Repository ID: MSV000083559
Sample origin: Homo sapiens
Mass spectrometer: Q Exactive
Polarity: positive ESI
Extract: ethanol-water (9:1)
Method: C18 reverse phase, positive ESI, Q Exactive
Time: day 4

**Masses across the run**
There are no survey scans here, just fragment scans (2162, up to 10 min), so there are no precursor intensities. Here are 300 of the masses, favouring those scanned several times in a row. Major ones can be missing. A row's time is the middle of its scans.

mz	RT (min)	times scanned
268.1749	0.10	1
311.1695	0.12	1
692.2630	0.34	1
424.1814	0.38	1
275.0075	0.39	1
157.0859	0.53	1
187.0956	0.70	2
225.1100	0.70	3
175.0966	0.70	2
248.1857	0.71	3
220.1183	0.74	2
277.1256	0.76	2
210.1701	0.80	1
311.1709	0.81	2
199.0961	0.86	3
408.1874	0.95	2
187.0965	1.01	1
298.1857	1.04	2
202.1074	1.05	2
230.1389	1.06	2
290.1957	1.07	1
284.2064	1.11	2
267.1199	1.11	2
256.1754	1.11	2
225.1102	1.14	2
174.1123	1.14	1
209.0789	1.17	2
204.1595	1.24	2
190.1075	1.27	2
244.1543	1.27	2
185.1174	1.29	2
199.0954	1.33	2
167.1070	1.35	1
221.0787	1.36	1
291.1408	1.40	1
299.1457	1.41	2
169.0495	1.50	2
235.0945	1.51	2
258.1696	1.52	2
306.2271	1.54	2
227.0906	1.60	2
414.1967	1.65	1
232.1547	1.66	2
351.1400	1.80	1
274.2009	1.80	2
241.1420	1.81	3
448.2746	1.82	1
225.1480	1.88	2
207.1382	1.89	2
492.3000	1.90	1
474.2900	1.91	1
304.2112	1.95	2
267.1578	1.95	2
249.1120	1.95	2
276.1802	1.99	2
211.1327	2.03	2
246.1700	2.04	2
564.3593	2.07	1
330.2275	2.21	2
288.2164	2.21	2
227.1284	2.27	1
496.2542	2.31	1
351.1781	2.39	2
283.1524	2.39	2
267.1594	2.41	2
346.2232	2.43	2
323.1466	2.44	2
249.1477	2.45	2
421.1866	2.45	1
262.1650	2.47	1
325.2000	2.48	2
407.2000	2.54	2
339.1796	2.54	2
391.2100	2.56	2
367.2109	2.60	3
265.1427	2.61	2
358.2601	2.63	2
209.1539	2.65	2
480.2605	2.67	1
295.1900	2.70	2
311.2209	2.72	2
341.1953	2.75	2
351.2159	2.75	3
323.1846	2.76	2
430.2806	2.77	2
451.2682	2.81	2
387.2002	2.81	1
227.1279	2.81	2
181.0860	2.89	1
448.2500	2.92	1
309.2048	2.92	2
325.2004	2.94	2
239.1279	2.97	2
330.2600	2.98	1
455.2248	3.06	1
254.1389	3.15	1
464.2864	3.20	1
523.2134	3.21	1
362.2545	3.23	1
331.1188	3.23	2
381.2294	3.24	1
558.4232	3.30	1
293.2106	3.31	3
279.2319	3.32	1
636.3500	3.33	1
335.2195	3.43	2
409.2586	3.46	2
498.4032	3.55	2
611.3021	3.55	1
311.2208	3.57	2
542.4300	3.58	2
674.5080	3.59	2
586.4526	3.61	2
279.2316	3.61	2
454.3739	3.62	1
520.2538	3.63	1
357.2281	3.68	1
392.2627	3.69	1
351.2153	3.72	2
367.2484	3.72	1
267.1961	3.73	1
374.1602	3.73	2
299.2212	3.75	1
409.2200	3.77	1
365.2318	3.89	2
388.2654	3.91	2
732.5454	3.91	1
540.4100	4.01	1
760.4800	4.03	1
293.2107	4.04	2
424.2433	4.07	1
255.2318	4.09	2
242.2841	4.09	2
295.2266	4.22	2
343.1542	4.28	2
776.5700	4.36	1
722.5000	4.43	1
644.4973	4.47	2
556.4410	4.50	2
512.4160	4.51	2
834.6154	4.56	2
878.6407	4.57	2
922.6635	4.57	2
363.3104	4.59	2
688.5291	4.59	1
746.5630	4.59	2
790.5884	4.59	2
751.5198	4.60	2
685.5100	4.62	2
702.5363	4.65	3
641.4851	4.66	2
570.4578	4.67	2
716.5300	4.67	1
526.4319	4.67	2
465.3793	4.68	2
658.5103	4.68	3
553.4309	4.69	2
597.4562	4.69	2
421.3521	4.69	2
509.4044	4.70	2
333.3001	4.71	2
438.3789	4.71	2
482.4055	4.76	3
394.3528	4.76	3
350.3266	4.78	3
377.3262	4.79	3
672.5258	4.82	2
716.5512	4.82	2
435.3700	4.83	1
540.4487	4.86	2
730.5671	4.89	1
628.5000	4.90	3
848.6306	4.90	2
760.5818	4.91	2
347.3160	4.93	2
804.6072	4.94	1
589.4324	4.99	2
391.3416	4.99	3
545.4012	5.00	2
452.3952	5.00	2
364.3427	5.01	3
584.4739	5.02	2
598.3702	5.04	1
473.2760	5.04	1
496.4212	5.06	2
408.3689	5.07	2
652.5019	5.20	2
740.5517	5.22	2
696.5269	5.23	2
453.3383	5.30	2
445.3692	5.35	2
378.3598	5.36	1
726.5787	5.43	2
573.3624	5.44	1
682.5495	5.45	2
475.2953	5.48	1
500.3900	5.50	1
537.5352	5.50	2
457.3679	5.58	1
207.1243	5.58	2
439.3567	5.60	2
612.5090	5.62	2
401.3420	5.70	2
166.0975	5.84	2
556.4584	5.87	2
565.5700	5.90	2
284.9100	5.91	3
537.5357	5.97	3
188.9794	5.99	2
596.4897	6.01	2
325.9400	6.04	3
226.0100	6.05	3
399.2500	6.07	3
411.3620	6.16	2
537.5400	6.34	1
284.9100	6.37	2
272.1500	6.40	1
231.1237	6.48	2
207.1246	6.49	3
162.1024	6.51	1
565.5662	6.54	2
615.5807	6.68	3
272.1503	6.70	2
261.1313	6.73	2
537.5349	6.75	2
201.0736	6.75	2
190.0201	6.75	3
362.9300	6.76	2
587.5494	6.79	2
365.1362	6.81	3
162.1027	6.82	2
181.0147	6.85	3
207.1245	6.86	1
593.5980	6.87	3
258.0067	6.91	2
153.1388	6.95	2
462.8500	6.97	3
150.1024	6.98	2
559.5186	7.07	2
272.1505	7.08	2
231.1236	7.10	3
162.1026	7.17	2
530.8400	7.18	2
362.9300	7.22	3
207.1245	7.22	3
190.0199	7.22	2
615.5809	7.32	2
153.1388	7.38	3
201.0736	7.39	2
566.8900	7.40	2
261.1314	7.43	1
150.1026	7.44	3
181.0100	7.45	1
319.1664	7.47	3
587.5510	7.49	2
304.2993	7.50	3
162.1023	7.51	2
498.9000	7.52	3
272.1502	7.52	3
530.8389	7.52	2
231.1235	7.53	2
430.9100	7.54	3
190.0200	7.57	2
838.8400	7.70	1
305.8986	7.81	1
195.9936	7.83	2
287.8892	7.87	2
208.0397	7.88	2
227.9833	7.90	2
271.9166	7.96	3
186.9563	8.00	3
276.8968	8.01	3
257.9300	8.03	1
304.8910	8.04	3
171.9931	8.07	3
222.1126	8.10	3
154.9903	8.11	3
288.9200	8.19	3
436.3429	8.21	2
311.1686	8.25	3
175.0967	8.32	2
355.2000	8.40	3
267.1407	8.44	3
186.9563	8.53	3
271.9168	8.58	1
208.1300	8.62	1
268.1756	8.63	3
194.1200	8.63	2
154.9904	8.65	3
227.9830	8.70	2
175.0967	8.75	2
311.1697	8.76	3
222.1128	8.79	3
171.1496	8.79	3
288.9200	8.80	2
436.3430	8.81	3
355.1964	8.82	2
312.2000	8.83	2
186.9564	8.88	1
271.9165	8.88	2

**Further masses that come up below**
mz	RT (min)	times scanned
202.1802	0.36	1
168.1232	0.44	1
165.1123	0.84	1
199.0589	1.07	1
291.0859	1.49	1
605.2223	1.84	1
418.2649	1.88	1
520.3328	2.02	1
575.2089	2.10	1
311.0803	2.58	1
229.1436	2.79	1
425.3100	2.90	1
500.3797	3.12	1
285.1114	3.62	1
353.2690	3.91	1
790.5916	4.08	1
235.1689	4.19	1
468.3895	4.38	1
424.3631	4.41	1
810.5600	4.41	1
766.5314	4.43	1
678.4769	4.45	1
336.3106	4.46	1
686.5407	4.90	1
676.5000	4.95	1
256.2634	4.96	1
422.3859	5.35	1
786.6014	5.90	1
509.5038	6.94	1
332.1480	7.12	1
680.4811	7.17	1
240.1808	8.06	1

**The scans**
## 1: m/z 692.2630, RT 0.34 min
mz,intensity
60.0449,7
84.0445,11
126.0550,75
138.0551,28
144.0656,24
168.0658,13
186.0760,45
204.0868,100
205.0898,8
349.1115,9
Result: [M+H]+ of C26H45NO20; a weak lead is alpha-Galp-(1->4)-[alpha-Fucp-(1->2)]-Galp-(1->4)-GlcpNAc, CC(=O)NC1C(O)OC(CO)C(OC2OC(CO)C(OC3OC(CO)C(O)C(O)C3O)C(O)C2OC2OC(C)C(O)C(O)C2O)C1O or something close to it. Likely class: Organooxygen compounds.
Annotated peaks:
  60.0449 = C2H6NO+
  84.0445 = C4H6NO+
  126.0550 = C6H8NO2+
  138.0551 = C7H8NO2+
  144.0656 = C6H10NO3+
  168.0658 = C8H10NO3+
  186.0760 = C8H12NO4+
  204.0868 = C8H14NO5+
  349.1115 = C14H21O10+

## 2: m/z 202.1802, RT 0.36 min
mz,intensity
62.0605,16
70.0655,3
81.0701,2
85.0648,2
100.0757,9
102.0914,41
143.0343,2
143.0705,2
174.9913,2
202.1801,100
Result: Formula C11H23NO2, ion [M+H]+. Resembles 4-Hydroxy-1-(2-hydroxyethyl)-2,2,6,6-tetramethylpiperidine (CC1(C)CC(O)CC(C)(C)N1CCO) but not peak for peak; possibly an isomer.
Annotated peaks:
  62.0605 = C2H8NO+
  81.0701 = C6H9+
  85.0648 = C5H9O+
  102.0914 = C5H12NO+
  202.1801 = C11H24NO2+ precursor

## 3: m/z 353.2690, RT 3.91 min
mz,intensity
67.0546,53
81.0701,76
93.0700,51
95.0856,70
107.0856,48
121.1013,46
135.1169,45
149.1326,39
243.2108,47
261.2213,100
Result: Tentatively the lipid MG 18:3 (C21H36O4, [M+H]+).
Annotated peaks:
  67.0546 = C5H7+
  81.0701 = C6H9+
  93.0700 = C7H9+
  95.0856 = C7H11+
  107.0856 = C8H11+
  121.1013 = C9H13+
  135.1169 = C10H15+
  149.1326 = C11H17+
  243.2108 = C18H27+
  261.2213 = C18H29O+ (C3H8O3 lost)

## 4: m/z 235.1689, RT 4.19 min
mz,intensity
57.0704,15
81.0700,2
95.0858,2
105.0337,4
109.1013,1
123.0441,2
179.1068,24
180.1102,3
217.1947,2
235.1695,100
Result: [M+H]+ of C15H22O2, probably 3,5-Ditert-butyl-4-hydroxybenzaldehyde, CC(C)(C)c1cc(C=O)cc(C(C)(C)C)c1O.
Ranked candidates for C15H22O2 [M+H]+:
  3,5-Ditert-butyl-4-hydroxybenzaldehyde, CC(C)(C)c1cc(C=O)cc(C(C)(C)C)c1O, p=0.84
  3,5-Di-tert-butylsalicylaldehyde, CC(C)(C)c1cc(C=O)c(O)c(C(C)(C)C)c1, p=0.06
  not listed, p=0.10
Annotated peaks:
  57.0704 = C4H9+ (*C(C)(C)C)
  81.0700 = C6H9+
  95.0858 = C7H11+
  105.0337 = C7H5O+ benzoyl
  109.1013 = C8H13+
  123.0441 = C7H7O2+
  179.1068 = C11H15O2+ (*c1cc(C=O)cc(C(C)(C)C)c1O)
  235.1695 = C15H23O2+ precursor

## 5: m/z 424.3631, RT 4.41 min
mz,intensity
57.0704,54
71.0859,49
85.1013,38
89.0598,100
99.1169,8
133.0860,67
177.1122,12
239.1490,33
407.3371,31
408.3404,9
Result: [M+NH4]+ of C22H46O6; a weak lead is Laureth-5, CCCCCCCCCCCCOCCOCCOCCOCCOCCO or something close to it. Likely class: Organooxygen compounds.
Annotated peaks:
  57.0704 = C4H9+
  71.0859 = C5H11+
  85.1013 = C6H13+
  99.1169 = C7H15+
  239.1490 = C10H23O6+
  407.3371 = C22H47O6+ (NH3 lost)

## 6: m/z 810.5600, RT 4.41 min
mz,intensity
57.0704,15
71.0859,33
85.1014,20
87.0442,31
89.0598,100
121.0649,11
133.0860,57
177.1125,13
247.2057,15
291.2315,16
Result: [M+NH4]+ of C41H76O14; a weak lead is CCCCCCCCCc1ccc(OCCOCCOCCOCCOCCOCCOCCOCCOCCOCCOCCOCCOCCO)cc1 or something close to it.
Ranked candidates for C41H76O14 [M+NH4]+:
  CCCCCCCCCc1ccc(OCCOCCOCCOCCOCCOCCOCCOCCOCCOCCOCCOCCOCCO)cc1, p=0.23
  CCCCCCC(C)(C)c1ccc(OCCOCCOCCOCCOCCOCCOCCOCCOCCOCCOCCOCCOCCO)cc1, p=0.05
  CCC(C)CCC(CC)c1ccc(OCCOCCOCCOCCOCCOCCOCCOCCOCCOCCOCCOCCOCCO)cc1, p=0.05
  CCCCCC(C)(CC)c1ccc(OCCOCCOCCOCCOCCOCCOCCOCCOCCOCCOCCOCCOCCO)cc1, p=0.03
  not listed, p=0.64
Annotated peaks:
  57.0704 = C4H9+
  71.0859 = C5H11+
  85.1014 = C6H13+
  87.0442 = C4H7O2+
  89.0598 = C4H9O2+
  121.0649 = C8H9O+
  133.0860 = C6H13O3+
  177.1125 = C8H17O4+
  247.2057 = C17H27O+
  291.2315 = C19H31O2+

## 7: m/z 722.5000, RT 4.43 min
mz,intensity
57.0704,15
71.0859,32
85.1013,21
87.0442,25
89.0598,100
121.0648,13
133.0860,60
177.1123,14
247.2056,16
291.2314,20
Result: [M+NH4]+ of C37H68O12; a weak lead is CCCCCCCCCc1ccc(OCCOCCOCCOCCOCCOCCOCCOCCOCCOCCOCCO)cc1 or something close to it. Likely class: Phenol ethers.
Ranked candidates for C37H68O12 [M+NH4]+:
  CCCCCCCCCc1ccc(OCCOCCOCCOCCOCCOCCOCCOCCOCCOCCOCCO)cc1, p=0.37
  CCCCCCC(C)(C)c1ccc(OCCOCCOCCOCCOCCOCCOCCOCCOCCOCCOCCO)cc1, p=0.11
  CCC(C)CCC(CC)c1ccc(OCCOCCOCCOCCOCCOCCOCCOCCOCCOCCOCCO)cc1, p=0.06
  not listed, p=0.46
Annotated peaks:
  57.0704 = C4H9+
  71.0859 = C5H11+
  85.1013 = C6H13+
  87.0442 = C4H7O2+
  89.0598 = C4H9O2+
  121.0648 = C8H9O+
  133.0860 = C6H13O3+
  177.1123 = C8H17O4+
  247.2056 = C17H27O+
  291.2314 = C19H31O2+

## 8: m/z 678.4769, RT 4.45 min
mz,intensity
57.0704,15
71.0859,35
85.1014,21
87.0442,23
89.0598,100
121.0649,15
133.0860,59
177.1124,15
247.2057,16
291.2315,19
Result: [M+NH4]+ of C35H64O11; a weak lead is CCCCCCCCCc1ccc(OCCOCCOCCOCCOCCOCCOCCOCCOCCOCCO)cc1 or something close to it.
Ranked candidates for C35H64O11 [M+NH4]+:
  CCCCCCCCCc1ccc(OCCOCCOCCOCCOCCOCCOCCOCCOCCOCCO)cc1, p=0.17
  CCCCCCC(C)(C)c1ccc(OCCOCCOCCOCCOCCOCCOCCOCCOCCOCCO)cc1, p=0.14
  CC(C)CC(C)CC(C)c1ccc(OCCOCCOCCOCCOCCOCCOCCOCCOCCOCCO)cc1, p=0.06
  not listed, p=0.63
Annotated peaks:
  57.0704 = C4H9+
  71.0859 = C5H11+
  85.1014 = C6H13+
  87.0442 = C4H7O2+
  89.0598 = C4H9O2+
  121.0649 = C8H9O+
  133.0860 = C6H13O3+
  177.1124 = C8H17O4+
  247.2057 = C17H27O+
  291.2315 = C19H31O2+

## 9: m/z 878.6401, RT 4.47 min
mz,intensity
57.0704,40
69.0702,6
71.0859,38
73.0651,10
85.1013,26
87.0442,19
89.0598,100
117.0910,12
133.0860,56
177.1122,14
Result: [M+NH4]+ of C43H88O16; a weak lead is CCCCCCCCCCCCCOCCOCCOCCOCCOCCOCCOCCOCCOCCOCCOCCOCCOCCOCCOCCO or something close to it. Likely class: Organooxygen compounds.
Ranked candidates for C43H88O16 [M+NH4]+:
  CCCCCCCCCCCCCOCCOCCOCCOCCOCCOCCOCCOCCOCCOCCOCCOCCOCCOCCOCCO, p=0.28
  CC(C)CCCCCCCCCCOCCOCCOCCOCCOCCOCCOCCOCCOCCOCCOCCOCCOCCOCCOCCO, p=0.07
  not listed, p=0.65
Annotated peaks:
  57.0704 = C4H9+
  69.0702 = C5H9+
  71.0859 = C5H11+
  73.0651 = C4H9O+
  85.1013 = C6H13+
  87.0442 = C4H7O2+
  89.0598 = C4H9O2+
  117.0910 = C6H13O2+
  133.0860 = C6H13O3+
  177.1122 = C8H17O4+

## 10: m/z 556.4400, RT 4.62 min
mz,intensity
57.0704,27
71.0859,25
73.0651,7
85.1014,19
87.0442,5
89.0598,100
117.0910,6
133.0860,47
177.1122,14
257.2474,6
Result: Likely Octaethylene glycol monododecyl ether, CCCCCCCCCCCCOCCOCCOCCOCCOCCOCCOCCOCCO or a close isomer (C28H58O9, [M+NH4]+). Likely class: Organooxygen compounds.
Annotated peaks:
  57.0704 = C4H9+
  71.0859 = C5H11+
  73.0651 = C4H9O+
  85.1014 = C6H13+
  87.0442 = C4H7O2+
  89.0598 = C4H9O2+
  117.0910 = C6H13O2+
  133.0860 = C6H13O3+
  177.1122 = C8H17O4+
  257.2474 = C16H33O2+

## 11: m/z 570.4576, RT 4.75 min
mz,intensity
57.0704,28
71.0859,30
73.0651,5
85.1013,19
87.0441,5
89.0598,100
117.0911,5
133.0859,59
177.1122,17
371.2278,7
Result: [M+NH4]+ of C29H60O9; a weak lead is CCCCCCCCCCCCCOCCOCCOCCOCCOCCOCCOCCOCCO or something close to it. Likely class: Organooxygen compounds.
Ranked candidates for C29H60O9 [M+NH4]+:
  CCCCCCCCCCCCCOCCOCCOCCOCCOCCOCCOCCOCCO, p=0.41
  CC(C)CCCCCCCCCCOCCOCCOCCOCCOCCOCCOCCOCCO, p=0.10
  not listed, p=0.49
Annotated peaks:
  57.0704 = C4H9+
  71.0859 = C5H11+
  73.0651 = C4H9O+
  85.1013 = C6H13+
  87.0441 = C4H7O2+
  89.0598 = C4H9O2+
  117.0911 = C6H13O2+
  133.0859 = C6H13O3+
  177.1122 = C8H17O4+
  371.2278 = C16H35O9+

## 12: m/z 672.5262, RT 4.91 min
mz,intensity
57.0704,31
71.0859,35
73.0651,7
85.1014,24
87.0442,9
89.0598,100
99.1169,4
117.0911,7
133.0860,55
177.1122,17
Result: [M+NH4]+ of C34H70O11; a weak lead is CCCCCCCCCCCCCCOCCOCCOCCOCCOCCOCCOCCOCCOCCOCCO or something close to it. Likely class: Organooxygen compounds.
Annotated peaks:
  57.0704 = C4H9+
  71.0859 = C5H11+
  73.0651 = C4H9O+
  85.1014 = C6H13+
  87.0442 = C4H7O2+
  89.0598 = C4H9O2+
  117.0911 = C6H13O2+
  133.0860 = C6H13O3+
  177.1122 = C8H17O4+

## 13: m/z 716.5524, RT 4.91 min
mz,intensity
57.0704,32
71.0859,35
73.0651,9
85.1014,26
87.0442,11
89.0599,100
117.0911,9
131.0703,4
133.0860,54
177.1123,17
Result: [M+NH4]+ of C36H74O12; a weak lead is CCCCCCCCCCCCCCOCCOCCOCCOCCOCCOCCOCCOCCOCCOCCOCCO or something close to it. Likely class: Organooxygen compounds.
Annotated peaks:
  57.0704 = C4H9+
  71.0859 = C5H11+
  73.0651 = C4H9O+
  85.1014 = C6H13+
  87.0442 = C4H7O2+
  89.0599 = C4H9O2+
  117.0911 = C6H13O2+
  133.0860 = C6H13O3+
  177.1123 = C8H17O4+

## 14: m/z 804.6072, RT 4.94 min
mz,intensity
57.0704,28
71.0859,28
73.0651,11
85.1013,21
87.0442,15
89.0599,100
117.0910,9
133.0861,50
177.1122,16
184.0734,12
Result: [M+NH4]+ of C40H82O14; a weak lead is CCCCCCCCCCCCCCOCCOCCOCCOCCOCCOCCOCCOCCOCCOCCOCCOCCOCCO or something close to it. Likely class: Organooxygen compounds.
Annotated peaks:
  57.0704 = C4H9+
  71.0859 = C5H11+
  73.0651 = C4H9O+
  85.1013 = C6H13+
  87.0442 = C4H7O2+
  89.0599 = C4H9O2+
  117.0910 = C6H13O2+
  133.0861 = C6H13O3+
  177.1122 = C8H17O4+

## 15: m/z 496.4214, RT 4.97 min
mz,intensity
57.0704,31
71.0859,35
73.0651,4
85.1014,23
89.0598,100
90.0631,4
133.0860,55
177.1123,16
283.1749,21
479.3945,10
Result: [M+NH4]+ of C26H54O7; a weak lead is 3,6,9,12,15,18-Hexaoxadotriacontan-1-ol, CCCCCCCCCCCCCCOCCOCCOCCOCCOCCOCCO or something close to it. Likely class: Organooxygen compounds.
Annotated peaks:
  57.0704 = C4H9+
  71.0859 = C5H11+
  73.0651 = C4H9O+
  85.1014 = C6H13+
  283.1749 = C12H27O7+
  479.3945 = C26H55O7+ (NH3 lost)

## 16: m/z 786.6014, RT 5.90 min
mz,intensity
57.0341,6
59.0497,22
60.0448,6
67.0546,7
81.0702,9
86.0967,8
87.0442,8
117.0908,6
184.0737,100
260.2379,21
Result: Level 3: PC 36:2 | C44H84NO8P | [M+H]+.
Annotated peaks:
  57.0341 = C3H5O+
  59.0497 = C3H7O+
  60.0448 = C2H6NO+
  67.0546 = C5H7+
  81.0702 = C6H9+
  86.0967 = C5H12N+
  87.0442 = C4H7O2+
  117.0908 = C6H13O2+
  184.0737 = C5H15NO4P+
  260.2379 = C18H30N+

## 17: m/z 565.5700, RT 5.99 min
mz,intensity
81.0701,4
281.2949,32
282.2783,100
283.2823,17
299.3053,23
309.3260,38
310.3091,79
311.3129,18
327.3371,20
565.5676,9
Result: Likely N-[2-(hexadecanoylamino)ethyl]octadecanamide, CCCCCCCCCCCCCCCCCC(=O)NCCNC(=O)CCCCCCCCCCCCCCC or a close isomer (C36H72N2O2, [M+H]+). Likely class: Fatty Acyls.
Annotated peaks:
  281.2949 = C18H37N2+
  282.2783 = C18H36NO+
  299.3053 = C18H39N2O+
  309.3260 = C20H41N2+
  310.3091 = C20H40NO+
  327.3371 = C20H43N2O+
  565.5676 = C36H73N2O2+ precursor

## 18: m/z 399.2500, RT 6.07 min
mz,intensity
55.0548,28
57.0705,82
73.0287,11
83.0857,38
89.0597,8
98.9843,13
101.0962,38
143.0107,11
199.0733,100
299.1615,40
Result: Best structure, with high confidence: Tri(butoxyethyl)phosphate, CCCCOCCOP(=O)(OCCOCCCC)OCCOCCCC (C18H39O7P, [M+H]+). Likely class: Organic phosphoric acids and derivatives.
Ranked candidates for C18H39O7P [M+H]+:
  Tri(butoxyethyl)phosphate, CCCCOCCOP(=O)(OCCOCCCC)OCCOCCCC, p=0.96
  not listed, p=0.04
Annotated peaks:
  55.0548 = C4H7+
  57.0705 = C4H9+ (*CCCC)
  73.0287 = C3H5O2+
  83.0857 = C6H11+
  89.0597 = C4H9O2+
  98.9843 = H4O4P+
  101.0962 = C6H13O+ (*CCOCCCC)
  143.0107 = C2H8O5P+
  199.0733 = C6H16O5P+
  299.1615 = C12H28O6P+ (*OP(=O)(OCCOCCCC)OCCOCCCC)

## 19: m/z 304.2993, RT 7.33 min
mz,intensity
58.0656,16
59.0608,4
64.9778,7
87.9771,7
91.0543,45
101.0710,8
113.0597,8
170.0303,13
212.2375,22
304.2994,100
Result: [M]+ of C21H38N: Benzododecinium, CCCCCCCCCCCC[N+](C)(C)Cc1ccccc1, or an isomer much like it. Likely class: Benzene and substituted derivatives.
Annotated peaks:
  58.0656 = C3H8N+
  91.0543 = C7H7+
  212.2375 = C14H30N+ (C7H8 lost)
  304.2994 = C21H38N+ precursor

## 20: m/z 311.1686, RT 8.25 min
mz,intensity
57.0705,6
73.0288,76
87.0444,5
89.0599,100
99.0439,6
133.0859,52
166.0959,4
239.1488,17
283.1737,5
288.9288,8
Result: [M+H]+ of C13H26O8; a weak lead is O=COCCOCCOCCOCCOCCOCCO or something close to it. Likely class: Carboxylic acids and derivatives.
Ranked candidates for C13H26O8 [M+H]+:
  O=COCCOCCOCCOCCOCCOCCO, p=0.50
  O=C(O)CCOCCOCCOCCOCCOCCO, p=0.03
  not listed, p=0.47
Annotated peaks:
  57.0705 = C4H9+
  73.0288 = C3H5O2+
  87.0444 = C4H7O2+
  89.0599 = C4H9O2+
  99.0439 = C5H7O2+
  133.0859 = C6H13O3+
  239.1488 = C10H23O6+ (C3H4O2 lost)
  283.1737 = C12H27O7+ (CO lost)

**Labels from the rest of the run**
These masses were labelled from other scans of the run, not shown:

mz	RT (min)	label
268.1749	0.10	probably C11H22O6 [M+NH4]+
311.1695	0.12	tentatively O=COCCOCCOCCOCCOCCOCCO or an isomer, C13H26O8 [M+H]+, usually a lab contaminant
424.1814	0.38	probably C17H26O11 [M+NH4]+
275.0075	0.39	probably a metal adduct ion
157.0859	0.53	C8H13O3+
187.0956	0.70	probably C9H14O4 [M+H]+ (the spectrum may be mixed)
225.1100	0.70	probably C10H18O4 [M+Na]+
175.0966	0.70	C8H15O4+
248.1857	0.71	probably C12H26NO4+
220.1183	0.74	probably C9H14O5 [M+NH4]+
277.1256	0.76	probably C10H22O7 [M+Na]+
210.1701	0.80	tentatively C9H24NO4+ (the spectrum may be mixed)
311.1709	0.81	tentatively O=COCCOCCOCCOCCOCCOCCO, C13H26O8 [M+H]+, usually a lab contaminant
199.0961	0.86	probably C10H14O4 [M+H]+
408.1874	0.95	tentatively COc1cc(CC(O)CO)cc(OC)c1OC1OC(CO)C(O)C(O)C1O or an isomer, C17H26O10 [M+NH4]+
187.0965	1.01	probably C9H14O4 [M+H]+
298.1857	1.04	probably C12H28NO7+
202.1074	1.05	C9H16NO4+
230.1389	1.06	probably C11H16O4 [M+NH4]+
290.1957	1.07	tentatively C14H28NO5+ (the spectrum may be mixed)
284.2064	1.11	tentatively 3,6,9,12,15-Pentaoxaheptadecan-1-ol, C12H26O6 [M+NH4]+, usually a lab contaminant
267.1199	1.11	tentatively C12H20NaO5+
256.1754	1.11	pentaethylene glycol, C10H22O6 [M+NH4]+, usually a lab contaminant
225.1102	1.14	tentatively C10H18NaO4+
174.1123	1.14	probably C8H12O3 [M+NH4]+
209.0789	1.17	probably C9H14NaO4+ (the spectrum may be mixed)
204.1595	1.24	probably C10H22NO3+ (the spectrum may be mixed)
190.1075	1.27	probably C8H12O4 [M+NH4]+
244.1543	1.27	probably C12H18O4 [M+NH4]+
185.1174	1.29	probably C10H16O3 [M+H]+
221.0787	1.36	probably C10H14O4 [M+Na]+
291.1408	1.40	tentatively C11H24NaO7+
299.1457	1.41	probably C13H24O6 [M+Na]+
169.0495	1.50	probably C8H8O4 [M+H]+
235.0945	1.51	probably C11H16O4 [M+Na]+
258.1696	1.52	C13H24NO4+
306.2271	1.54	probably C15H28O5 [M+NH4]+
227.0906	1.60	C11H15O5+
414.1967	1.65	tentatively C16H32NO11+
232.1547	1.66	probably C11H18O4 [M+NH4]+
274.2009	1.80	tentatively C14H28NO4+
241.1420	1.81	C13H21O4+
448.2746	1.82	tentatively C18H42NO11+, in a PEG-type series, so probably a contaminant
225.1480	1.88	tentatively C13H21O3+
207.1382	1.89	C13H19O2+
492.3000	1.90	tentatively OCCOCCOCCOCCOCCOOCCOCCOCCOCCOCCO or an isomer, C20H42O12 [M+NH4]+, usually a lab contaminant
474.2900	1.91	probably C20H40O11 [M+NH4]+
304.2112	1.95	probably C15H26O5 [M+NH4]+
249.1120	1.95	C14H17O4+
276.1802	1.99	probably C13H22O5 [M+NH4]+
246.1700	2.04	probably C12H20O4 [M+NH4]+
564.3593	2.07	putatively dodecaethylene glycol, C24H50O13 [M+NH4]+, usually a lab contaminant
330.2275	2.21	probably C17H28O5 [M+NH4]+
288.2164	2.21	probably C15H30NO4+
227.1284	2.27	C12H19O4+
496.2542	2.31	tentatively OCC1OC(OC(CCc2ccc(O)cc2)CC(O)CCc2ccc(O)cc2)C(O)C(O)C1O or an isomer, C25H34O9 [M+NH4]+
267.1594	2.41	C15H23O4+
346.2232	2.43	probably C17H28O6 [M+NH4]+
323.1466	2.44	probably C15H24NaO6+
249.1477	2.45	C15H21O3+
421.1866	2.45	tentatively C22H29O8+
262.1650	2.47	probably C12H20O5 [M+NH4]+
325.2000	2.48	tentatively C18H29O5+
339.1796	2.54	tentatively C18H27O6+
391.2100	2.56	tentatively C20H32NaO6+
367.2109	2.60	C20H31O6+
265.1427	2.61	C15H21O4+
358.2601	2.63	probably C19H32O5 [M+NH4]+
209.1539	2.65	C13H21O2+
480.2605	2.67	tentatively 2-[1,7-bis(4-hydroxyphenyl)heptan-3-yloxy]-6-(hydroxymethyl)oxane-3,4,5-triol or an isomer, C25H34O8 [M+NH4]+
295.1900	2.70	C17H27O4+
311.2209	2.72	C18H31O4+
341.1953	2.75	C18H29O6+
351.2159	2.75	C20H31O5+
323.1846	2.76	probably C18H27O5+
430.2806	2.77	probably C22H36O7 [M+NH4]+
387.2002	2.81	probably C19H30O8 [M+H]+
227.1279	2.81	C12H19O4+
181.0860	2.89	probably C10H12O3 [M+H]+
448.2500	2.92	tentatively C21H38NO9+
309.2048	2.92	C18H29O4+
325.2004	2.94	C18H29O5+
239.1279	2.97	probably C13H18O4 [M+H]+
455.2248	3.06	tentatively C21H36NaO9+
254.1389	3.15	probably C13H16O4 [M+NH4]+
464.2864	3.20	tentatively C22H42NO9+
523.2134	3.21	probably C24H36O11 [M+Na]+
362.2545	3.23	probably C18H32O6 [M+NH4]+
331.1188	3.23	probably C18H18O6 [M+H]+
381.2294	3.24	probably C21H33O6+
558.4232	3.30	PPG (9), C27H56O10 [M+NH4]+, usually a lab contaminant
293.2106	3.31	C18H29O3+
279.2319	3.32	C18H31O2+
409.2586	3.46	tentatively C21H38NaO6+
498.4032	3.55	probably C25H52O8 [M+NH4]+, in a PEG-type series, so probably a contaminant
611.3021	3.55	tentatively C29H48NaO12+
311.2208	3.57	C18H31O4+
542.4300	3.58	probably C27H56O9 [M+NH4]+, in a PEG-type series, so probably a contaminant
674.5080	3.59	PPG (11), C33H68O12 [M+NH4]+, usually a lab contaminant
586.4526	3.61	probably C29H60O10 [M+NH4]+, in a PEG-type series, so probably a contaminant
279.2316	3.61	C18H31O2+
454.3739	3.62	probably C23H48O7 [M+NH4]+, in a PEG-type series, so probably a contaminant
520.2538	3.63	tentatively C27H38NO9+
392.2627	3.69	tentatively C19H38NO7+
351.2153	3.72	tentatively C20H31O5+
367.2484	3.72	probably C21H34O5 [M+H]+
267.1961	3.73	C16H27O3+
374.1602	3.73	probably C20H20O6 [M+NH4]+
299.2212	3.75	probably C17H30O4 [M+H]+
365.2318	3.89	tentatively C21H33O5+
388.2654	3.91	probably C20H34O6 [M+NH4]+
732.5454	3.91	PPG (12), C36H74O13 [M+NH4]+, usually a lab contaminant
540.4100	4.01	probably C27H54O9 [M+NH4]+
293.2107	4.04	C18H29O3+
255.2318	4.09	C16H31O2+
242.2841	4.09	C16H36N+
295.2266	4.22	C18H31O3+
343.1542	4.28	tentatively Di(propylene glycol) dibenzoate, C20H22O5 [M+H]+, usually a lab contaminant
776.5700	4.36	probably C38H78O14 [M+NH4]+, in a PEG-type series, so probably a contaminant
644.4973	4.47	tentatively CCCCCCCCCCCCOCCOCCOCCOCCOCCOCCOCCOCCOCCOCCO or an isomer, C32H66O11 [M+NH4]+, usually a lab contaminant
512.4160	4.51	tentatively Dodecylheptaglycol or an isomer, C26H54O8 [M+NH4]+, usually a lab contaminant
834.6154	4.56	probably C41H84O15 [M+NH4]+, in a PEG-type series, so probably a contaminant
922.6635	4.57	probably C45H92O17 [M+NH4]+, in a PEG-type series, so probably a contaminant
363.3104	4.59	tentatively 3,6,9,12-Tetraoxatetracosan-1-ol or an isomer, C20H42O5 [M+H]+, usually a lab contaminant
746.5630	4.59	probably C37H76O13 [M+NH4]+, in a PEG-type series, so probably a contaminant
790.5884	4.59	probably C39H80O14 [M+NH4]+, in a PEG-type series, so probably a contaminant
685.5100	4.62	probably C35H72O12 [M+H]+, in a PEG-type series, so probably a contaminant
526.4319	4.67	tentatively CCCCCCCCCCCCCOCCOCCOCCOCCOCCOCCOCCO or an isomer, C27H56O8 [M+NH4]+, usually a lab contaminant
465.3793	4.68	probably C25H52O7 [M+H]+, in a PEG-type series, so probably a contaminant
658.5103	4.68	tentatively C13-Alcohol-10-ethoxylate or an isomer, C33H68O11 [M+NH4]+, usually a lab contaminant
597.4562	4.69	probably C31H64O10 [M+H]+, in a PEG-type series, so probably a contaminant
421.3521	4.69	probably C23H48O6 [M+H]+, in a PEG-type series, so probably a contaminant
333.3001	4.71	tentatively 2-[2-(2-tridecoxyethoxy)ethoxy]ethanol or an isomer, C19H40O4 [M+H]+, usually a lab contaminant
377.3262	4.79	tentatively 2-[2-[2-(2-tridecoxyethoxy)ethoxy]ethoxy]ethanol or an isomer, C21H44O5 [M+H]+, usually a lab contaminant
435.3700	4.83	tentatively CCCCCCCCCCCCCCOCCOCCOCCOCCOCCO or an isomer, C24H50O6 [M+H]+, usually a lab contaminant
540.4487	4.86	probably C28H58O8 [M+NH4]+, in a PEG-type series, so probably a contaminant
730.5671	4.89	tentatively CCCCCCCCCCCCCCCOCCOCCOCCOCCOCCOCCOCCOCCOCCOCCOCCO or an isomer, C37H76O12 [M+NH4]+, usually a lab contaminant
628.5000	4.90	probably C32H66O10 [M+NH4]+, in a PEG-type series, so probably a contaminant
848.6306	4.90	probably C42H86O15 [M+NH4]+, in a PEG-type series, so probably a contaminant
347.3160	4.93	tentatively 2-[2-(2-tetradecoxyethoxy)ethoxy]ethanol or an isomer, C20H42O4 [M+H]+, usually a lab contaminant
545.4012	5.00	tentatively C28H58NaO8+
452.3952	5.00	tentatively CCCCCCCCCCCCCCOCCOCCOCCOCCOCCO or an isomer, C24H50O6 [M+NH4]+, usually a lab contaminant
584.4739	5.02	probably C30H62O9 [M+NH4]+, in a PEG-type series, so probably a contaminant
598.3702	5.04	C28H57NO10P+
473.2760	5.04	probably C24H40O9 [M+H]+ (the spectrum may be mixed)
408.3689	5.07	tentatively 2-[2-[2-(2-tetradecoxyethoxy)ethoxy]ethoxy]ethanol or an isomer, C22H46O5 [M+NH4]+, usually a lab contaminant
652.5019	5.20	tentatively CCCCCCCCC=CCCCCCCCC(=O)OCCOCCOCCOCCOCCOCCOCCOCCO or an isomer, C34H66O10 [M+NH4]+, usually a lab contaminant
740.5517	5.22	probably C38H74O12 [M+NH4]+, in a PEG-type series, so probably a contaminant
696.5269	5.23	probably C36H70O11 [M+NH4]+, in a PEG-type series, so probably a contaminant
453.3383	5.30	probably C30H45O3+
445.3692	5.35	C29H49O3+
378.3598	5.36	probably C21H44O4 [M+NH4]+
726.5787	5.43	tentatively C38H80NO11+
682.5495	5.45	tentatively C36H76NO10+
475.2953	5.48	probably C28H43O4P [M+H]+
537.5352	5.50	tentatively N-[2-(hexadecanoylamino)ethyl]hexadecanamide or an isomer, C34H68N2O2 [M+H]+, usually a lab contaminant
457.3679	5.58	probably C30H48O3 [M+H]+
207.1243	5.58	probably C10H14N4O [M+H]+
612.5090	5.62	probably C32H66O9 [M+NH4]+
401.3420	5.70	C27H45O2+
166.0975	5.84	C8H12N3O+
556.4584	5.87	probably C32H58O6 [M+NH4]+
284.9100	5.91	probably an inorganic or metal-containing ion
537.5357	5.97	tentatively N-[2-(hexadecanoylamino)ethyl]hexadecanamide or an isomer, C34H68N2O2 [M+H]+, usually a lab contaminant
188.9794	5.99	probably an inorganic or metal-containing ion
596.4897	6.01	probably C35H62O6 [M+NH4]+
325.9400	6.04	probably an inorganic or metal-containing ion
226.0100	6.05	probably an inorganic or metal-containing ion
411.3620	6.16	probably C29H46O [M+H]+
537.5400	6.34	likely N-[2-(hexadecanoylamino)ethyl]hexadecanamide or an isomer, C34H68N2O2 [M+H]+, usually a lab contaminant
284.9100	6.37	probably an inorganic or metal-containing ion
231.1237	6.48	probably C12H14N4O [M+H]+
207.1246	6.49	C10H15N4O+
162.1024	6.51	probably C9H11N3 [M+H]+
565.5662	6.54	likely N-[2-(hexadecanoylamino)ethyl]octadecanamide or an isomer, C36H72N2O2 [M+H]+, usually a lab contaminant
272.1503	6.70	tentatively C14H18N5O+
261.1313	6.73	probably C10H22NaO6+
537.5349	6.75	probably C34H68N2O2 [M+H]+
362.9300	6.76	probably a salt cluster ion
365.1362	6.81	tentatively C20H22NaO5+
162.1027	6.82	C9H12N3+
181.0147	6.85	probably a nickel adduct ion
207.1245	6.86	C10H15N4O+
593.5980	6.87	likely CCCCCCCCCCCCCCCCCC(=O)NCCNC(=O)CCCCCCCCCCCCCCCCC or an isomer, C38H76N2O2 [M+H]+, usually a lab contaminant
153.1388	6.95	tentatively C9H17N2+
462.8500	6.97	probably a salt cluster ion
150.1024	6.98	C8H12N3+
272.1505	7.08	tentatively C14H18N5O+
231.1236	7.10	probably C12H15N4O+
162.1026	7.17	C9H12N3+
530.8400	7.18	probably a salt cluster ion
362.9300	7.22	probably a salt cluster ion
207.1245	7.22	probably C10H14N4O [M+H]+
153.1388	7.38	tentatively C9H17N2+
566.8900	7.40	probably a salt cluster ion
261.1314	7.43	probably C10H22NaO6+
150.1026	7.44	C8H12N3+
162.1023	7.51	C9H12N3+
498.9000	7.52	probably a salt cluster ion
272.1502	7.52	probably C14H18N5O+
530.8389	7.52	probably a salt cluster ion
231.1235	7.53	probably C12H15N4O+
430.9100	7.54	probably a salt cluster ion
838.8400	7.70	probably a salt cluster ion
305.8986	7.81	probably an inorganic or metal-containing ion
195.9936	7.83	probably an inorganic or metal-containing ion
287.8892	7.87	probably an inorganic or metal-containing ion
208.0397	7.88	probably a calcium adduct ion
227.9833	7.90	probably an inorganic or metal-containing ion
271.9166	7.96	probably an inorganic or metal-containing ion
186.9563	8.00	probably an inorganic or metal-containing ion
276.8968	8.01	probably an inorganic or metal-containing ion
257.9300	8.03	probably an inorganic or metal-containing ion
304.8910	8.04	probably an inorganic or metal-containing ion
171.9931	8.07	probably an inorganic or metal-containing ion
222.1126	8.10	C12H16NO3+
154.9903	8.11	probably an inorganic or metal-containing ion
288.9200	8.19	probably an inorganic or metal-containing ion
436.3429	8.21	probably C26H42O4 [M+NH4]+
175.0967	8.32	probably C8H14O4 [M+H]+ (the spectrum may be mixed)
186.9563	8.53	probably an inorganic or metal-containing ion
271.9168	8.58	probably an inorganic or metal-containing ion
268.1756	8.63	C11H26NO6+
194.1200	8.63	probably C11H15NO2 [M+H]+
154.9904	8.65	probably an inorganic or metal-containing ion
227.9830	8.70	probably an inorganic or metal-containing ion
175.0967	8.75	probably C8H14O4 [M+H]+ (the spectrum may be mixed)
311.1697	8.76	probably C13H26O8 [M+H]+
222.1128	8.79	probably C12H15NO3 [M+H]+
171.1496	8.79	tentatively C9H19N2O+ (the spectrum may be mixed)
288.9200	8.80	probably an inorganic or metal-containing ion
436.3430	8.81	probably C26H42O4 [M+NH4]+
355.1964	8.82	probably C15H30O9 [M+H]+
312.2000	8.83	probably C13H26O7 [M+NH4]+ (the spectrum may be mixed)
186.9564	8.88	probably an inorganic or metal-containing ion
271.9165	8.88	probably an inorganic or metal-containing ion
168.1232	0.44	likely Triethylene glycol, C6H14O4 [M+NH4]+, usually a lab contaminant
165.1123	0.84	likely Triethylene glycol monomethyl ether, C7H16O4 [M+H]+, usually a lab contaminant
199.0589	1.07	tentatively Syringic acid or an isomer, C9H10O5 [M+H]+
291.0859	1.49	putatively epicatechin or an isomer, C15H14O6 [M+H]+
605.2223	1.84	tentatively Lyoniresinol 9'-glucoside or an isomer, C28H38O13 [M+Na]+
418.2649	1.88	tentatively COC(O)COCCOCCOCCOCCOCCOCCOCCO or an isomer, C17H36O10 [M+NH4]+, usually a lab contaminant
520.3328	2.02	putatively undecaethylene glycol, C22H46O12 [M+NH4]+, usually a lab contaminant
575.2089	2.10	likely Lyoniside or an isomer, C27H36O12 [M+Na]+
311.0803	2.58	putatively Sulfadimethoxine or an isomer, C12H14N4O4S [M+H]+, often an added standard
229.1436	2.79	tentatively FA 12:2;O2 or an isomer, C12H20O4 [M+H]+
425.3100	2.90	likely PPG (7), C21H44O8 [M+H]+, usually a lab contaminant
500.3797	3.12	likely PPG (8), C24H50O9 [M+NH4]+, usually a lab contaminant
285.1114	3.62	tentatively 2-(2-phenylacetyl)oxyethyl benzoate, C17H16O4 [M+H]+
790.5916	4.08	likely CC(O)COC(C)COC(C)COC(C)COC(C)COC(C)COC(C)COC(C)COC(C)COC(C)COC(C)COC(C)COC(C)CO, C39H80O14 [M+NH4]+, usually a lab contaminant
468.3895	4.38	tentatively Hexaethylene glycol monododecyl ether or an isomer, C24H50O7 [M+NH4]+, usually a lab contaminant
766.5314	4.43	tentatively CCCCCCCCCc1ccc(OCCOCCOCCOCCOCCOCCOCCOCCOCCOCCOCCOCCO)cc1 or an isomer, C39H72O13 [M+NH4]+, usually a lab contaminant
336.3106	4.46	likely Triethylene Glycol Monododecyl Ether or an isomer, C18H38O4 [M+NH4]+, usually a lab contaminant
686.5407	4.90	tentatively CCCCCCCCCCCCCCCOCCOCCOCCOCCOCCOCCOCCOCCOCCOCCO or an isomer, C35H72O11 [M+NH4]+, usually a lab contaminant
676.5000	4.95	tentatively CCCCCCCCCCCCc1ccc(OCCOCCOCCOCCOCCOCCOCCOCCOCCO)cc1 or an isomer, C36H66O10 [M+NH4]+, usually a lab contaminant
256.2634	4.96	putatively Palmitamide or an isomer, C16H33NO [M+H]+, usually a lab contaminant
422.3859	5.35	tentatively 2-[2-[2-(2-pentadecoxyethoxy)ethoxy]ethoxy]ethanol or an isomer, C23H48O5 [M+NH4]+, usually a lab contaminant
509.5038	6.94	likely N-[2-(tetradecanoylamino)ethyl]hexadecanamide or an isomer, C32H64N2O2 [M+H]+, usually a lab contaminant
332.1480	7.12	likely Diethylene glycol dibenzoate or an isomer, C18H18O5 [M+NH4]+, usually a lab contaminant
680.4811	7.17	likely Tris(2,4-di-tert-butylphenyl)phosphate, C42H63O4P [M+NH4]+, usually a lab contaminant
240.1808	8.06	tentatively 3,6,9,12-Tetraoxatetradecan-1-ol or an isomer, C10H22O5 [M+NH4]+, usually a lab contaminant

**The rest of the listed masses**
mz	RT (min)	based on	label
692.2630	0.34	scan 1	tentatively alpha-Galp-(1->4)-[alpha-Fucp-(1->2)]-Galp-(1->4)-GlcpNAc or an isomer, C26H45NO20 [M+H]+
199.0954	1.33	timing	probably [M+H]+ of the molecule that gives 221.0787 (C10H14O4)
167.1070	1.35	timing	probably [M+H-H2O]+ of the molecule that gives 185.1174 (C10H16O3)
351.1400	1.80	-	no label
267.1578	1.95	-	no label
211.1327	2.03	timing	probably [M+H-H2O]+ of the molecule that gives 246.1700 (C12H20O4)
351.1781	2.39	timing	probably [M+Na]+ of the molecule that gives 346.2232 (C17H28O6)
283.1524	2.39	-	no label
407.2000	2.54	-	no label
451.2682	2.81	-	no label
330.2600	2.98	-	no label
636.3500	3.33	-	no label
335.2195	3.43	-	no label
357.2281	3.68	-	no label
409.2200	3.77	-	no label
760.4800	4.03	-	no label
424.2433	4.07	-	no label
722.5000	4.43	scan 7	tentatively CCCCCCCCCc1ccc(OCCOCCOCCOCCOCCOCCOCCOCCOCCOCCOCCO)cc1 or an isomer, C37H68O12 [M+NH4]+, usually a lab contaminant
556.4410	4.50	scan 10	likely Octaethylene glycol monododecyl ether or an isomer, C28H58O9 [M+NH4]+, usually a lab contaminant
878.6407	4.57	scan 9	tentatively CCCCCCCCCCCCCOCCOCCOCCOCCOCCOCCOCCOCCOCCOCCOCCOCCOCCOCCOCCO or an isomer, C43H88O16 [M+NH4]+, usually a lab contaminant
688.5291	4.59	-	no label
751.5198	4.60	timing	probably [M+Na]+ of the molecule that gives 746.5630 (C37H76O13), in a PEG-type series, so probably a contaminant
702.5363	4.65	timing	probably [M+NH4]+ of the molecule that gives 685.5100 (C35H72O12), in a PEG-type series, so probably a contaminant
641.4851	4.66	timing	probably [M+H]+ of the molecule that gives 658.5103 (tentatively C13-Alcohol-10-ethoxylate or an isomer), usually a lab contaminant
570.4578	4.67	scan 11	tentatively CCCCCCCCCCCCCOCCOCCOCCOCCOCCOCCOCCOCCO or an isomer, C29H60O9 [M+NH4]+, usually a lab contaminant
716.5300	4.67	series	likely a PEG-type polymer or detergent, one of a series with steps of C2H4O
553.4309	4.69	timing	probably [M+H]+ of the molecule that gives 570.4578 (tentatively CCCCCCCCCCCCCOCCOCCOCCOCCOCCOCCOCCOCCO or an isomer), usually a lab contaminant
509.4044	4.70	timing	probably [M+H]+ of the molecule that gives 526.4319 (tentatively CCCCCCCCCCCCCOCCOCCOCCOCCOCCOCCOCCO or an isomer), usually a lab contaminant
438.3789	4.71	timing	probably [M+NH4]+ of the molecule that gives 421.3521 (C23H48O6), in a PEG-type series, so probably a contaminant
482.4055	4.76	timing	probably [M+NH4]+ of the molecule that gives 465.3793 (C25H52O7), in a PEG-type series, so probably a contaminant
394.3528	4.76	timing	probably [M+NH4]+ of the molecule that gives 377.3262 (C21H44O5), usually a lab contaminant
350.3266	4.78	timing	probably [M+NH4]+ of the molecule that gives 333.3001 (tentatively 2-[2-(2-tridecoxyethoxy)ethoxy]ethanol or an isomer), usually a lab contaminant
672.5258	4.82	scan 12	tentatively CCCCCCCCCCCCCCOCCOCCOCCOCCOCCOCCOCCOCCOCCOCCO or an isomer, C34H70O11 [M+NH4]+, usually a lab contaminant
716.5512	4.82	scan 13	tentatively CCCCCCCCCCCCCCOCCOCCOCCOCCOCCOCCOCCOCCOCCOCCOCCO or an isomer, C36H74O12 [M+NH4]+, usually a lab contaminant
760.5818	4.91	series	likely a PEG-type polymer or detergent, one of a series with steps of C2H4O
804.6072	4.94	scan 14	tentatively CCCCCCCCCCCCCCOCCOCCOCCOCCOCCOCCOCCOCCOCCOCCOCCOCCOCCO or an isomer, C40H82O14 [M+NH4]+, usually a lab contaminant
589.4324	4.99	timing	probably [M+Na]+ of the molecule that gives 584.4739 (C30H62O9), in a PEG-type series, so probably a contaminant
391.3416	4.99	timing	probably [M+H]+ of the molecule that gives 408.3689 (C22H46O5), usually a lab contaminant
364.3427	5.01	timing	probably [M+NH4]+ of the molecule that gives 347.3160 (tentatively 2-[2-(2-tetradecoxyethoxy)ethoxy]ethanol or an isomer), usually a lab contaminant
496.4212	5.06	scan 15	tentatively 3,6,9,12,15,18-Hexaoxadotriacontan-1-ol or an isomer, C26H54O7 [M+NH4]+, usually a lab contaminant
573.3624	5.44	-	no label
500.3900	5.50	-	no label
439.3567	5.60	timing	probably [M+H-H2O]+ of the molecule that gives 457.3679 (C30H48O3)
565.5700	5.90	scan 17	likely N-[2-(hexadecanoylamino)ethyl]octadecanamide or an isomer, C36H72N2O2 [M+H]+, usually a lab contaminant
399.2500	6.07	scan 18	Tri(butoxyethyl)phosphate, C18H39O7P [M+H]+, usually a lab contaminant
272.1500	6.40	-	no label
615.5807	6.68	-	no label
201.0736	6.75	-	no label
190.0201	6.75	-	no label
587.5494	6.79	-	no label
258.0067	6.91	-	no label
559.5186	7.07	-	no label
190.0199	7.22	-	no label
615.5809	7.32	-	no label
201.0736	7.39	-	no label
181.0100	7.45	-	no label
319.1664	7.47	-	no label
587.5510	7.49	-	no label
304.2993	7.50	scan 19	Benzododecinium or an isomer, C21H38N [M]+, usually a lab contaminant
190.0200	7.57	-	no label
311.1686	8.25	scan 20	tentatively O=COCCOCCOCCOCCOCCOCCO or an isomer, C13H26O8 [M+H]+, usually a lab contaminant
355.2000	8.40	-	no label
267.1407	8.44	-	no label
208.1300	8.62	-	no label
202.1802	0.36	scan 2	tentatively 4-Hydroxy-1-(2-hydroxyethyl)-2,2,6,6-tetramethylpiperidine or an isomer, C11H23NO2 [M+H]+, usually a lab contaminant
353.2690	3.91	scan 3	tentatively MG 18:3, C21H36O4 [M+H]+
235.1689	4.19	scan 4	likely 3,5-Ditert-butyl-4-hydroxybenzaldehyde, C15H22O2 [M+H]+, usually a lab contaminant
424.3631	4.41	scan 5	tentatively Laureth-5 or an isomer, C22H46O6 [M+NH4]+, usually a lab contaminant
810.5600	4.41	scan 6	tentatively CCCCCCCCCc1ccc(OCCOCCOCCOCCOCCOCCOCCOCCOCCOCCOCCOCCOCCO)cc1 or an isomer, C41H76O14 [M+NH4]+, usually a lab contaminant
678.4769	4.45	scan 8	tentatively CCCCCCCCCc1ccc(OCCOCCOCCOCCOCCOCCOCCOCCOCCOCCO)cc1 or an isomer, C35H64O11 [M+NH4]+, usually a lab contaminant
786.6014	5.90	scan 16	PC 36:2, C44H84NO8P [M+H]+

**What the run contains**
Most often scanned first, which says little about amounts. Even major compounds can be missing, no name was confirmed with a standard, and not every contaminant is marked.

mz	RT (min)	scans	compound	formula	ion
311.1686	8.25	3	tentatively O=COCCOCCOCCOCCOCCOCCO or an isomer, usually a lab contaminant	C13H26O8	[M+H]+
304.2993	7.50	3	Benzododecinium or an isomer, usually a lab contaminant	C21H38N	[M]+
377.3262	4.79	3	tentatively 2-[2-[2-(2-tridecoxyethoxy)ethoxy]ethoxy]ethanol or an isomer, usually a lab contaminant	C21H44O5	[M+H]+
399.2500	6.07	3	Tri(butoxyethyl)phosphate, usually a lab contaminant	C18H39O7P	[M+H]+
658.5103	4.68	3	tentatively C13-Alcohol-10-ethoxylate or an isomer, usually a lab contaminant	C33H68O11	[M+NH4]+
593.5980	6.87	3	likely CCCCCCCCCCCCCCCCCC(=O)NCCNC(=O)CCCCCCCCCCCCCCCCC or an isomer, usually a lab contaminant	C38H76N2O2	[M+H]+
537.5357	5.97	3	tentatively N-[2-(hexadecanoylamino)ethyl]hexadecanamide or an isomer, usually a lab contaminant	C34H68N2O2	[M+H]+
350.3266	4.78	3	tentatively 2-[2-(2-tridecoxyethoxy)ethoxy]ethanol or an isomer, usually a lab contaminant	C19H40O4	probably [M+NH4]+
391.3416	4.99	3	tentatively 2-[2-[2-(2-tetradecoxyethoxy)ethoxy]ethoxy]ethanol or an isomer, usually a lab contaminant	C22H46O5	probably [M+H]+
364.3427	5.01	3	tentatively 2-[2-(2-tetradecoxyethoxy)ethoxy]ethanol or an isomer, usually a lab contaminant	C20H42O4	probably [M+NH4]+
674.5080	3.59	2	PPG (11), usually a lab contaminant	C33H68O12	[M+NH4]+
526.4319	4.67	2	tentatively CCCCCCCCCCCCCOCCOCCOCCOCCOCCOCCOCCO or an isomer, usually a lab contaminant	C27H56O8	[M+NH4]+
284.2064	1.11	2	tentatively 3,6,9,12,15-Pentaoxaheptadecan-1-ol, usually a lab contaminant	C12H26O6	[M+NH4]+
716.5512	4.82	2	tentatively CCCCCCCCCCCCCCOCCOCCOCCOCCOCCOCCOCCOCCOCCOCCOCCO or an isomer, usually a lab contaminant	C36H74O12	[M+NH4]+
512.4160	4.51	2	tentatively Dodecylheptaglycol or an isomer, usually a lab contaminant	C26H54O8	[M+NH4]+
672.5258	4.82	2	tentatively CCCCCCCCCCCCCCOCCOCCOCCOCCOCCOCCOCCOCCOCCOCCO or an isomer, usually a lab contaminant	C34H70O11	[M+NH4]+
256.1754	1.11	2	pentaethylene glycol, usually a lab contaminant	C10H22O6	[M+NH4]+
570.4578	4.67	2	tentatively CCCCCCCCCCCCCOCCOCCOCCOCCOCCOCCOCCOCCO or an isomer, usually a lab contaminant	C29H60O9	[M+NH4]+
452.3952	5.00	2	tentatively CCCCCCCCCCCCCCOCCOCCOCCOCCOCCO or an isomer, usually a lab contaminant	C24H50O6	[M+NH4]+
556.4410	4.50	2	likely Octaethylene glycol monododecyl ether or an isomer, usually a lab contaminant	C28H58O9	[M+NH4]+
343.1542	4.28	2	tentatively Di(propylene glycol) dibenzoate, usually a lab contaminant	C20H22O5	[M+H]+
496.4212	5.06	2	tentatively 3,6,9,12,15,18-Hexaoxadotriacontan-1-ol or an isomer, usually a lab contaminant	C26H54O7	[M+NH4]+
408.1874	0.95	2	tentatively COc1cc(CC(O)CO)cc(OC)c1OC1OC(CO)C(O)C(O)C1O or an isomer	C17H26O10	[M+NH4]+
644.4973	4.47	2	tentatively CCCCCCCCCCCCOCCOCCOCCOCCOCCOCCOCCOCCOCCOCCO or an isomer, usually a lab contaminant	C32H66O11	[M+NH4]+
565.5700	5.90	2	likely N-[2-(hexadecanoylamino)ethyl]octadecanamide or an isomer, usually a lab contaminant	C36H72N2O2	[M+H]+
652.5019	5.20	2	tentatively CCCCCCCCC=CCCCCCCCC(=O)OCCOCCOCCOCCOCCOCCOCCOCCO or an isomer, usually a lab contaminant	C34H66O10	[M+NH4]+
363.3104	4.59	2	tentatively 3,6,9,12-Tetraoxatetracosan-1-ol or an isomer, usually a lab contaminant	C20H42O5	[M+H]+
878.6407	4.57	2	tentatively CCCCCCCCCCCCCOCCOCCOCCOCCOCCOCCOCCOCCOCCOCCOCCOCCOCCOCCOCCO or an isomer, usually a lab contaminant	C43H88O16	[M+NH4]+
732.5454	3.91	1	PPG (12), usually a lab contaminant	C36H74O13	[M+NH4]+
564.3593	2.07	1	putatively dodecaethylene glycol, usually a lab contaminant	C24H50O13	[M+NH4]+
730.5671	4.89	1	tentatively CCCCCCCCCCCCCCCOCCOCCOCCOCCOCCOCCOCCOCCOCCOCCOCCO or an isomer, usually a lab contaminant	C37H76O12	[M+NH4]+
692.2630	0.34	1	tentatively alpha-Galp-(1->4)-[alpha-Fucp-(1->2)]-Galp-(1->4)-GlcpNAc or an isomer	C26H45NO20	[M+H]+
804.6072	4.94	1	tentatively CCCCCCCCCCCCCCOCCOCCOCCOCCOCCOCCOCCOCCOCCOCCOCCOCCOCCO or an isomer, usually a lab contaminant	C40H82O14	[M+NH4]+
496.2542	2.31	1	tentatively OCC1OC(OC(CCc2ccc(O)cc2)CC(O)CCc2ccc(O)cc2)C(O)C(O)C1O or an isomer	C25H34O9	[M+NH4]+
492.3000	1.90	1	tentatively OCCOCCOCCOCCOCCOOCCOCCOCCOCCOCCO or an isomer, usually a lab contaminant	C20H42O12	[M+NH4]+
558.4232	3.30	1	PPG (9), usually a lab contaminant	C27H56O10	[M+NH4]+
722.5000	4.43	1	tentatively CCCCCCCCCc1ccc(OCCOCCOCCOCCOCCOCCOCCOCCOCCOCCOCCO)cc1 or an isomer, usually a lab contaminant	C37H68O12	[M+NH4]+
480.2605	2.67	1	tentatively 2-[1,7-bis(4-hydroxyphenyl)heptan-3-yloxy]-6-(hydroxymethyl)oxane-3,4,5-triol or an isomer	C25H34O8	[M+NH4]+
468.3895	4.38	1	tentatively Hexaethylene glycol monododecyl ether or an isomer, usually a lab contaminant	C24H50O7	[M+NH4]+
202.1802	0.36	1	tentatively 4-Hydroxy-1-(2-hydroxyethyl)-2,2,6,6-tetramethylpiperidine or an isomer, usually a lab contaminant	C11H23NO2	[M+H]+
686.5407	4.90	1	tentatively CCCCCCCCCCCCCCCOCCOCCOCCOCCOCCOCCOCCOCCOCCOCCO or an isomer, usually a lab contaminant	C35H72O11	[M+NH4]+
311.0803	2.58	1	putatively Sulfadimethoxine or an isomer, often an added standard	C12H14N4O4S	[M+H]+
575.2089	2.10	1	likely Lyoniside or an isomer	C27H36O12	[M+Na]+
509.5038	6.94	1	likely N-[2-(tetradecanoylamino)ethyl]hexadecanamide or an isomer, usually a lab contaminant	C32H64N2O2	[M+H]+
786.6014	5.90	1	PC 36:2	C44H84NO8P	[M+H]+
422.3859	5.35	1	tentatively 2-[2-[2-(2-pentadecoxyethoxy)ethoxy]ethoxy]ethanol or an isomer, usually a lab contaminant	C23H48O5	[M+NH4]+
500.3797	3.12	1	likely PPG (8), usually a lab contaminant	C24H50O9	[M+NH4]+
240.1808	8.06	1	tentatively 3,6,9,12-Tetraoxatetradecan-1-ol or an isomer, usually a lab contaminant	C10H22O5	[M+NH4]+
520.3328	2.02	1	putatively undecaethylene glycol, usually a lab contaminant	C22H46O12	[M+NH4]+
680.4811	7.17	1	likely Tris(2,4-di-tert-butylphenyl)phosphate, usually a lab contaminant	C42H63O4P	[M+NH4]+
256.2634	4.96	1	putatively Palmitamide or an isomer, usually a lab contaminant	C16H33NO	[M+H]+
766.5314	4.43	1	tentatively CCCCCCCCCc1ccc(OCCOCCOCCOCCOCCOCCOCCOCCOCCOCCOCCOCCO)cc1 or an isomer, usually a lab contaminant	C39H72O13	[M+NH4]+
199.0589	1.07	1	tentatively Syringic acid or an isomer	C9H10O5	[M+H]+
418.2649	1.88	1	tentatively COC(O)COCCOCCOCCOCCOCCOCCOCCO or an isomer, usually a lab contaminant	C17H36O10	[M+NH4]+
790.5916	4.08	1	likely CC(O)COC(C)COC(C)COC(C)COC(C)COC(C)COC(C)COC(C)COC(C)COC(C)COC(C)COC(C)COC(C)CO, usually a lab contaminant	C39H80O14	[M+NH4]+
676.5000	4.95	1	tentatively CCCCCCCCCCCCc1ccc(OCCOCCOCCOCCOCCOCCOCCOCCOCCO)cc1 or an isomer, usually a lab contaminant	C36H66O10	[M+NH4]+
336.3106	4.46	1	likely Triethylene Glycol Monododecyl Ether or an isomer, usually a lab contaminant	C18H38O4	[M+NH4]+
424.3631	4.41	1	tentatively Laureth-5 or an isomer, usually a lab contaminant	C22H46O6	[M+NH4]+
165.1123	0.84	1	likely Triethylene glycol monomethyl ether, usually a lab contaminant	C7H16O4	[M+H]+
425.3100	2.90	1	likely PPG (7), usually a lab contaminant	C21H44O8	[M+H]+
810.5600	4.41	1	tentatively CCCCCCCCCc1ccc(OCCOCCOCCOCCOCCOCCOCCOCCOCCOCCOCCOCCOCCO)cc1 or an isomer, usually a lab contaminant	C41H76O14	[M+NH4]+
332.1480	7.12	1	likely Diethylene glycol dibenzoate or an isomer, usually a lab contaminant	C18H18O5	[M+NH4]+
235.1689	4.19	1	likely 3,5-Ditert-butyl-4-hydroxybenzaldehyde, usually a lab contaminant	C15H22O2	[M+H]+
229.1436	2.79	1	tentatively FA 12:2;O2 or an isomer	C12H20O4	[M+H]+
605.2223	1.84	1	tentatively Lyoniresinol 9'-glucoside or an isomer	C28H38O13	[M+Na]+
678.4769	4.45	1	tentatively CCCCCCCCCc1ccc(OCCOCCOCCOCCOCCOCCOCCOCCOCCOCCO)cc1 or an isomer, usually a lab contaminant	C35H64O11	[M+NH4]+
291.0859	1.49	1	putatively epicatechin or an isomer	C15H14O6	[M+H]+
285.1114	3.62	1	tentatively 2-(2-phenylacetyl)oxyethyl benzoate	C17H16O4	[M+H]+
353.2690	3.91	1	tentatively MG 18:3	C21H36O4	[M+H]+
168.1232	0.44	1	likely Triethylene glycol, usually a lab contaminant	C6H14O4	[M+NH4]+